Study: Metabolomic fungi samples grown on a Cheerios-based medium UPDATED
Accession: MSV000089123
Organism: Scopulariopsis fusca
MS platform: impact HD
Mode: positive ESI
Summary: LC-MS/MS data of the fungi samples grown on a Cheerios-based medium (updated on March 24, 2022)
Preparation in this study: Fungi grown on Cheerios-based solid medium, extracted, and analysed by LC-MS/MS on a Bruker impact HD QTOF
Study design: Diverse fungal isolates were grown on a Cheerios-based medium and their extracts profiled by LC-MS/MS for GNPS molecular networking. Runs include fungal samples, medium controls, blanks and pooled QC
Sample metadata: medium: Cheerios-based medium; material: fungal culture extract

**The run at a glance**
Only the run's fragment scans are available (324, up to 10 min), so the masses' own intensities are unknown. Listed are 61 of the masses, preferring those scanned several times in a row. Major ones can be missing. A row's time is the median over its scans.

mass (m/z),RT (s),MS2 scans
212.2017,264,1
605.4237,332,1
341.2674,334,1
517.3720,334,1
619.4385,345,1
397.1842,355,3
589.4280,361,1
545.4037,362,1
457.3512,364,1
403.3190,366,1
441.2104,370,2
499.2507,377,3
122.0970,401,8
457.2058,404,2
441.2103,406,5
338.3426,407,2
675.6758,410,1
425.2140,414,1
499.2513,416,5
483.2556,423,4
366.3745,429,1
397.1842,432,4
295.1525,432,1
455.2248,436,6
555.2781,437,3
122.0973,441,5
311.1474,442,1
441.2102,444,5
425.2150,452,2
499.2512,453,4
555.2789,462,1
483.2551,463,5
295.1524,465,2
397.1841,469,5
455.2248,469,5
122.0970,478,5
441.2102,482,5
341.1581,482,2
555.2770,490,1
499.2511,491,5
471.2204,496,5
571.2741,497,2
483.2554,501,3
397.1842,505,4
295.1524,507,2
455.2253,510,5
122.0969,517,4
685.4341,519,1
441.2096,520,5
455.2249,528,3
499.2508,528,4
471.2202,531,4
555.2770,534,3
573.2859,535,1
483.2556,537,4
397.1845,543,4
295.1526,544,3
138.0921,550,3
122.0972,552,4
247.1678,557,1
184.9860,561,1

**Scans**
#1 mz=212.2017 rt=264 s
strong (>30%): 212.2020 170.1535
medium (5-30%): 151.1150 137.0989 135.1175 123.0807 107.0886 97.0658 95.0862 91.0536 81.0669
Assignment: Losses from the precursor: C3H6 to 170.1535. Ion C13H26NO+, likely [M+H]+ of C13H25NO; structure open.
Structure candidates for C13H25NO [M+H]+, most likely first:
38% N-Ethyl-4-menthane-3-carboxamide, CCNC(=O)C1CC(C)CCC1C(C)C
62% other

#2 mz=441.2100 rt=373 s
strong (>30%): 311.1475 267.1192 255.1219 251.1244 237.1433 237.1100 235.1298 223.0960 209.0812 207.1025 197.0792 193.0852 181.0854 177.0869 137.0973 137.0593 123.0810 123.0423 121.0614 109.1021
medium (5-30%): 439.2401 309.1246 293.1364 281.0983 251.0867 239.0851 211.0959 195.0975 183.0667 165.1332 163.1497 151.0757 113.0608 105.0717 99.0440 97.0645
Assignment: Ion C20H34NaO9+, likely [M+Na]+ of C20H34O9; structure open. This scan alone may not settle the call.

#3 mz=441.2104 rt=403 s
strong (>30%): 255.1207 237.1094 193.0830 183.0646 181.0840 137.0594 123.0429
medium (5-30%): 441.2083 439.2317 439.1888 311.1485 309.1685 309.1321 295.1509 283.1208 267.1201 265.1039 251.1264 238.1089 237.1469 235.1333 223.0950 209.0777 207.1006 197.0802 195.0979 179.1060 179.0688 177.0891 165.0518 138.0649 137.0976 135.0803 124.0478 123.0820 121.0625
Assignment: Losses from the precursor: C5H8O4 to 309.1685. Ion C20H34NaO9+, likely [M+Na]+ of C20H34O9; structure open. This scan alone may not settle the call.

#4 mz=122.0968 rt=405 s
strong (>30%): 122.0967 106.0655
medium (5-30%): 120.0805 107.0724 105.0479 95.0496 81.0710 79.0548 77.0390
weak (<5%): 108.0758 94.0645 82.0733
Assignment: Ion C8H12N+, likely [M+H]+ of C8H11N; structure open.
Structure candidates for C8H11N [M+H]+, most likely first:
38% 2,4,6-Trimethylpyridine, Cc1cc(C)nc(C)c1
4% 2,3,6-trimethylpyridine, Cc1ccc(C)c(C)n1
58% other

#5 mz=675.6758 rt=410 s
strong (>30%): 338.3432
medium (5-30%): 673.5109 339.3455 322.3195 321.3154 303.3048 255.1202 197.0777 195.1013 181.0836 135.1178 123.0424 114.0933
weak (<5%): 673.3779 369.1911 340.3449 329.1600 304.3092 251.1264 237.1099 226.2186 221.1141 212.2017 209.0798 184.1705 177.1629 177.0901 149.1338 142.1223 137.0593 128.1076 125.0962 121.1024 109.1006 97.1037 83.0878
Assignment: Tentatively the lipid FA 22:1 amide (C22H43NO, [2M+H]+). This ion alone may not settle the call.

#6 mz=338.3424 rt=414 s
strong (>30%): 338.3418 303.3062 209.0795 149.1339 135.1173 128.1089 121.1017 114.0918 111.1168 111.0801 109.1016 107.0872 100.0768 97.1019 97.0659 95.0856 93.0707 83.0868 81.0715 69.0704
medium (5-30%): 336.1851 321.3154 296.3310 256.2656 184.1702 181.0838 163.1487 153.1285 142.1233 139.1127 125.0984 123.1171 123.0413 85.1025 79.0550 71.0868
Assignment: Appears at about the same time as scan 5, and together they fit one molecule, C22H43NO, as [2M+H]+ there and [M+H]+ here. So this ion is probably C22H44NO+.

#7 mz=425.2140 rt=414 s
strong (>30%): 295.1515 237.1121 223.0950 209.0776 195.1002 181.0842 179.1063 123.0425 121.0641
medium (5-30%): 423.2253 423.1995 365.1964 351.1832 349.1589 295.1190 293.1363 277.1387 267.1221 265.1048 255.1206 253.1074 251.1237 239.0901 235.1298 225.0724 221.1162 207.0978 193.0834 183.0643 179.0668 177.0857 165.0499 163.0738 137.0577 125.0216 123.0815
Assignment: Ion C20H34NaO8+, likely [M+Na]+ of C20H34O8; structure open. This scan alone may not settle the call.

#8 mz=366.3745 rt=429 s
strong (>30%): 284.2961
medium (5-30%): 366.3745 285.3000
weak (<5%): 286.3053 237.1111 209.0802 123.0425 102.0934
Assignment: [M+H]+ of C24H47NO; a weak lead is N-cyclohexyloctadecanamide, CCCCCCCCCCCCCCCCCC(=O)NC1CCCCC1 or something close to it. This scan alone may not settle the call.

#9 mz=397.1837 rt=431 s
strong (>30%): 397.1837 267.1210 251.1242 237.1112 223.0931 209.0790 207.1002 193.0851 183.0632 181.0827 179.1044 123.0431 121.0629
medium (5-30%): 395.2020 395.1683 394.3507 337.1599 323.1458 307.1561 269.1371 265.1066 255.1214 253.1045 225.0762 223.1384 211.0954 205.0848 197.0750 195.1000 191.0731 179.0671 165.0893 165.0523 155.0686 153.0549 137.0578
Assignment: Losses from the precursor: C2H4O2 to 337.1599, C6H10O4 to 251.1242. Ion C18H30NaO8+, likely [M+Na]+ of C18H30O8; structure open. This scan alone may not settle the call.

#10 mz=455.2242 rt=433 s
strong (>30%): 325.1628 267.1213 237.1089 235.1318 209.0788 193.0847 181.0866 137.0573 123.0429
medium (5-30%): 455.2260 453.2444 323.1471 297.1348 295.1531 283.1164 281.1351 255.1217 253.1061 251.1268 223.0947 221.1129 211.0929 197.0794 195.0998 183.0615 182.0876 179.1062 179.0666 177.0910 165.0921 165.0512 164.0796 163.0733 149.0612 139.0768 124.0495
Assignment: Ion C21H36NaO9+, likely [M+Na]+ of C21H36O9; structure open. This scan alone may not settle the call.

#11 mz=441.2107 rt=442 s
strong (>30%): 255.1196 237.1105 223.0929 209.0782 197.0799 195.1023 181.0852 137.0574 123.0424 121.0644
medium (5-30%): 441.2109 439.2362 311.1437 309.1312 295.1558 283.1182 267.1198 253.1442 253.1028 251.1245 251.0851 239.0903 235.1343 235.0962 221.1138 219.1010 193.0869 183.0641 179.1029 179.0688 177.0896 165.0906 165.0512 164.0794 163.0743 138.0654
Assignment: Ion C20H34NaO9+, likely [M+Na]+ of C20H34O9; structure open. This scan alone may not settle the call.

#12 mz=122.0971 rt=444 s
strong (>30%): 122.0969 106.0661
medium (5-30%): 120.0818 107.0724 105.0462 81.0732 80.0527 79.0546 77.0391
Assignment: Losses from the precursor: C2H7N to 77.0391. Ion C8H12N+, likely [M+H]+ of C8H11N; structure open.
Structure candidates for C8H11N [M+H]+, most likely first:
21% 2,4,6-Trimethylpyridine, Cc1cc(C)nc(C)c1
4% 3,5-Xylidine, Cc1cc(C)cc(N)c1
3% 2,3-Xylidine, Cc1cccc(N)c1C
3% 2,4-Dimethylaniline, Cc1ccc(N)c(C)c1
69% other

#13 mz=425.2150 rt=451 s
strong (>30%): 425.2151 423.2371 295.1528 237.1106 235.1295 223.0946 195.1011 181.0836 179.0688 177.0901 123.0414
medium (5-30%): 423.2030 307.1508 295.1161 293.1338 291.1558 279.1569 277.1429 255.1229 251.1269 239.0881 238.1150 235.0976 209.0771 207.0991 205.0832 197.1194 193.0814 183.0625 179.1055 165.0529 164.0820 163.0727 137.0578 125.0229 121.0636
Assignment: Losses from the precursor: C6H10O4 to 279.1569. Ion C20H34NaO8+, likely [M+Na]+ of C20H34O8; structure open.

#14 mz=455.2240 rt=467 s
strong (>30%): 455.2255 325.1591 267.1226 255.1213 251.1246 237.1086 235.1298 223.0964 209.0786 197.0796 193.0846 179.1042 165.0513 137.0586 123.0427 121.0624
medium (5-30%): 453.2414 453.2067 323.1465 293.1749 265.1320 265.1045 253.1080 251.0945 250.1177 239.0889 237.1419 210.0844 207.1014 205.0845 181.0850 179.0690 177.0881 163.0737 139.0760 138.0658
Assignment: Ion C21H36NaO9+, likely [M+Na]+ of C21H36O9; structure open. This scan alone may not settle the call.

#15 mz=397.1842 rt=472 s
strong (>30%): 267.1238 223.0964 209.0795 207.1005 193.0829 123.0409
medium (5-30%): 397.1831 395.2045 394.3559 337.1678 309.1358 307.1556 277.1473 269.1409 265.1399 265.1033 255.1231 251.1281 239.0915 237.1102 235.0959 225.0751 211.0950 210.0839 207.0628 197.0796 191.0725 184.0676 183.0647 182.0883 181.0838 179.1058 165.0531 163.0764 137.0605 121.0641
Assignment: Losses from the precursor: C5H8O4 to 265.1399. Ion C18H30NaO8+, likely [M+Na]+ of C18H30O8; structure open. This scan alone may not settle the call.

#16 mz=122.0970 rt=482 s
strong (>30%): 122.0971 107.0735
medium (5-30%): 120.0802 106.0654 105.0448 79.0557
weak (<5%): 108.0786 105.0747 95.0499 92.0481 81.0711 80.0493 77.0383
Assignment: Ion C8H12N+, likely [M+H]+ of C8H11N; structure open.
Structure candidates for C8H11N [M+H]+, most likely first:
38% 2,4,6-Trimethylpyridine, Cc1cc(C)nc(C)c1
4% 2,3,6-trimethylpyridine, Cc1ccc(C)c(C)n1
58% other

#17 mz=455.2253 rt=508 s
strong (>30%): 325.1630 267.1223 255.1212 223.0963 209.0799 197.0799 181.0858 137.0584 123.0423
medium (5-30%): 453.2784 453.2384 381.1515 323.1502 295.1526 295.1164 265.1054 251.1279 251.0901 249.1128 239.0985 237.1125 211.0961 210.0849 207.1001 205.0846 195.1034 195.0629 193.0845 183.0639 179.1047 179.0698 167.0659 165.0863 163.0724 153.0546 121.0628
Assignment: Ion C21H36NaO9+, likely [M+Na]+ of C21H36O9; structure open. This scan alone may not settle the call.

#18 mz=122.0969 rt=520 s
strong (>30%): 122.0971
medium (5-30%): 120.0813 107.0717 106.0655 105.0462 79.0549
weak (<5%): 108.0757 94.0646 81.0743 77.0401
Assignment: Ion C8H12N+, likely [M+H]+ of C8H11N; structure open. Class: Pyridines and derivatives.
Structure candidates for C8H11N [M+H]+, most likely first:
38% 2,4,6-Trimethylpyridine, Cc1cc(C)nc(C)c1
4% 2,3,6-trimethylpyridine, Cc1ccc(C)c(C)n1
58% other

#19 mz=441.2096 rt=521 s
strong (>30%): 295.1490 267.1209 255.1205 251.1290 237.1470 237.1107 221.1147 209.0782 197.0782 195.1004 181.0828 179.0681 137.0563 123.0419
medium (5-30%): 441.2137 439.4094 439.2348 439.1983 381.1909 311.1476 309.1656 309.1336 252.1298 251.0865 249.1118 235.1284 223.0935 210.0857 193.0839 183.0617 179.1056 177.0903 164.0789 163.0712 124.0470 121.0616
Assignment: Losses from the precursor: C5H8O4 to 309.1656. Ion C20H34NaO9+, likely [M+Na]+ of C20H34O9; structure open. This scan alone may not settle the call.

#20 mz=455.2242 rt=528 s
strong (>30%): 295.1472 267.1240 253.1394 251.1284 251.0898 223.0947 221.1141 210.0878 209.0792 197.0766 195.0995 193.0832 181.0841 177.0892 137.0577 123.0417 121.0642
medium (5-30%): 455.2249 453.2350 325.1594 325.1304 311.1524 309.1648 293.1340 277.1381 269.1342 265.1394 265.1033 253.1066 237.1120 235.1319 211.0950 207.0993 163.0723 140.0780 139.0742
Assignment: Losses from the precursor: C6H10O4 to 309.1648. Ion C21H36NaO9+, likely [M+Na]+ of C21H36O9; structure open. This scan alone may not settle the call.

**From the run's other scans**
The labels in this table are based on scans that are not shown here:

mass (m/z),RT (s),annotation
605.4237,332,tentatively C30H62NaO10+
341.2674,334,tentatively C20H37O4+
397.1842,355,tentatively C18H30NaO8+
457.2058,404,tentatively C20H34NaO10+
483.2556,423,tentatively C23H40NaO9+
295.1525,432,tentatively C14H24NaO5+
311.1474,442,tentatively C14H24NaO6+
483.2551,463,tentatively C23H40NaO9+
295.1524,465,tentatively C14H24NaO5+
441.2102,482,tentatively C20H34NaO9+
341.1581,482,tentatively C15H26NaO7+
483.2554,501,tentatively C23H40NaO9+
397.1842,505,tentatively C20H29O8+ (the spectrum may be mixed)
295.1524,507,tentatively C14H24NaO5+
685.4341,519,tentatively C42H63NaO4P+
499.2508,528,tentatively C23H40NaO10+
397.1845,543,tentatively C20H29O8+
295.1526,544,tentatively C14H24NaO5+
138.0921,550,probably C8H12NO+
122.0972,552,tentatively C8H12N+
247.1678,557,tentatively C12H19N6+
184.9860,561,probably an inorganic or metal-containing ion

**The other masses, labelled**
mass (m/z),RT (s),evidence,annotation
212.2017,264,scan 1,probably C13H25NO [M+H]+
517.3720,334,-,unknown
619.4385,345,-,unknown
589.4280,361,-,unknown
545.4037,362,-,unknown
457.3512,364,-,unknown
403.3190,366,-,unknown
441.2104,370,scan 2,probably C20H34O9 [M+Na]+
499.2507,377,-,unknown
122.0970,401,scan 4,probably C8H11N [M+H]+
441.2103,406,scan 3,probably C20H34O9 [M+Na]+
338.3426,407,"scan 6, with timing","probably [M+H]+ of the molecule that gives 675.6758 (tentatively FA 22:1 amide), usually a lab contaminant"
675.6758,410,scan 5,"tentatively FA 22:1 amide, C22H43NO [2M+H]+, usually a lab contaminant"
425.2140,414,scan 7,probably C20H34O8 [M+Na]+
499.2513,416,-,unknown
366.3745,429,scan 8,"tentatively N-cyclohexyloctadecanamide or an isomer, C24H47NO [M+H]+, usually a lab contaminant"
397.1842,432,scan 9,probably C18H30O8 [M+Na]+
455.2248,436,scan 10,probably C21H36O9 [M+Na]+
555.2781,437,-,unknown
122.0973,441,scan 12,probably C8H11N [M+H]+
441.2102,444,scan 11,probably C20H34O9 [M+Na]+
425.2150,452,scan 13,probably C20H34O8 [M+Na]+
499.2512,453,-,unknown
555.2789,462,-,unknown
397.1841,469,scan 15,probably C18H30O8 [M+Na]+
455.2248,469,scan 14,probably C21H36O9 [M+Na]+
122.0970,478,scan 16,probably C8H11N [M+H]+
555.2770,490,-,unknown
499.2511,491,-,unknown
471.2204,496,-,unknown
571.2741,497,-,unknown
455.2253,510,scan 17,probably C21H36O9 [M+Na]+
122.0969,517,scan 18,probably C8H11N [M+H]+
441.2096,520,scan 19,probably C20H34O9 [M+Na]+
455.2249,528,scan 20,probably C21H36O9 [M+Na]+
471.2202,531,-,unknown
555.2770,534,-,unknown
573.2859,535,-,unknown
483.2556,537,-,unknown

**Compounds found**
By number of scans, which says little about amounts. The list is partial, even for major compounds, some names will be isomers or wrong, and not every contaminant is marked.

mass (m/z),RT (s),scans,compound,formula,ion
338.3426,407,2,"tentatively FA 22:1 amide, usually a lab contaminant",C22H43NO,probably [M+H]+
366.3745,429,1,"tentatively N-cyclohexyloctadecanamide or an isomer, usually a lab contaminant",C24H47NO,[M+H]+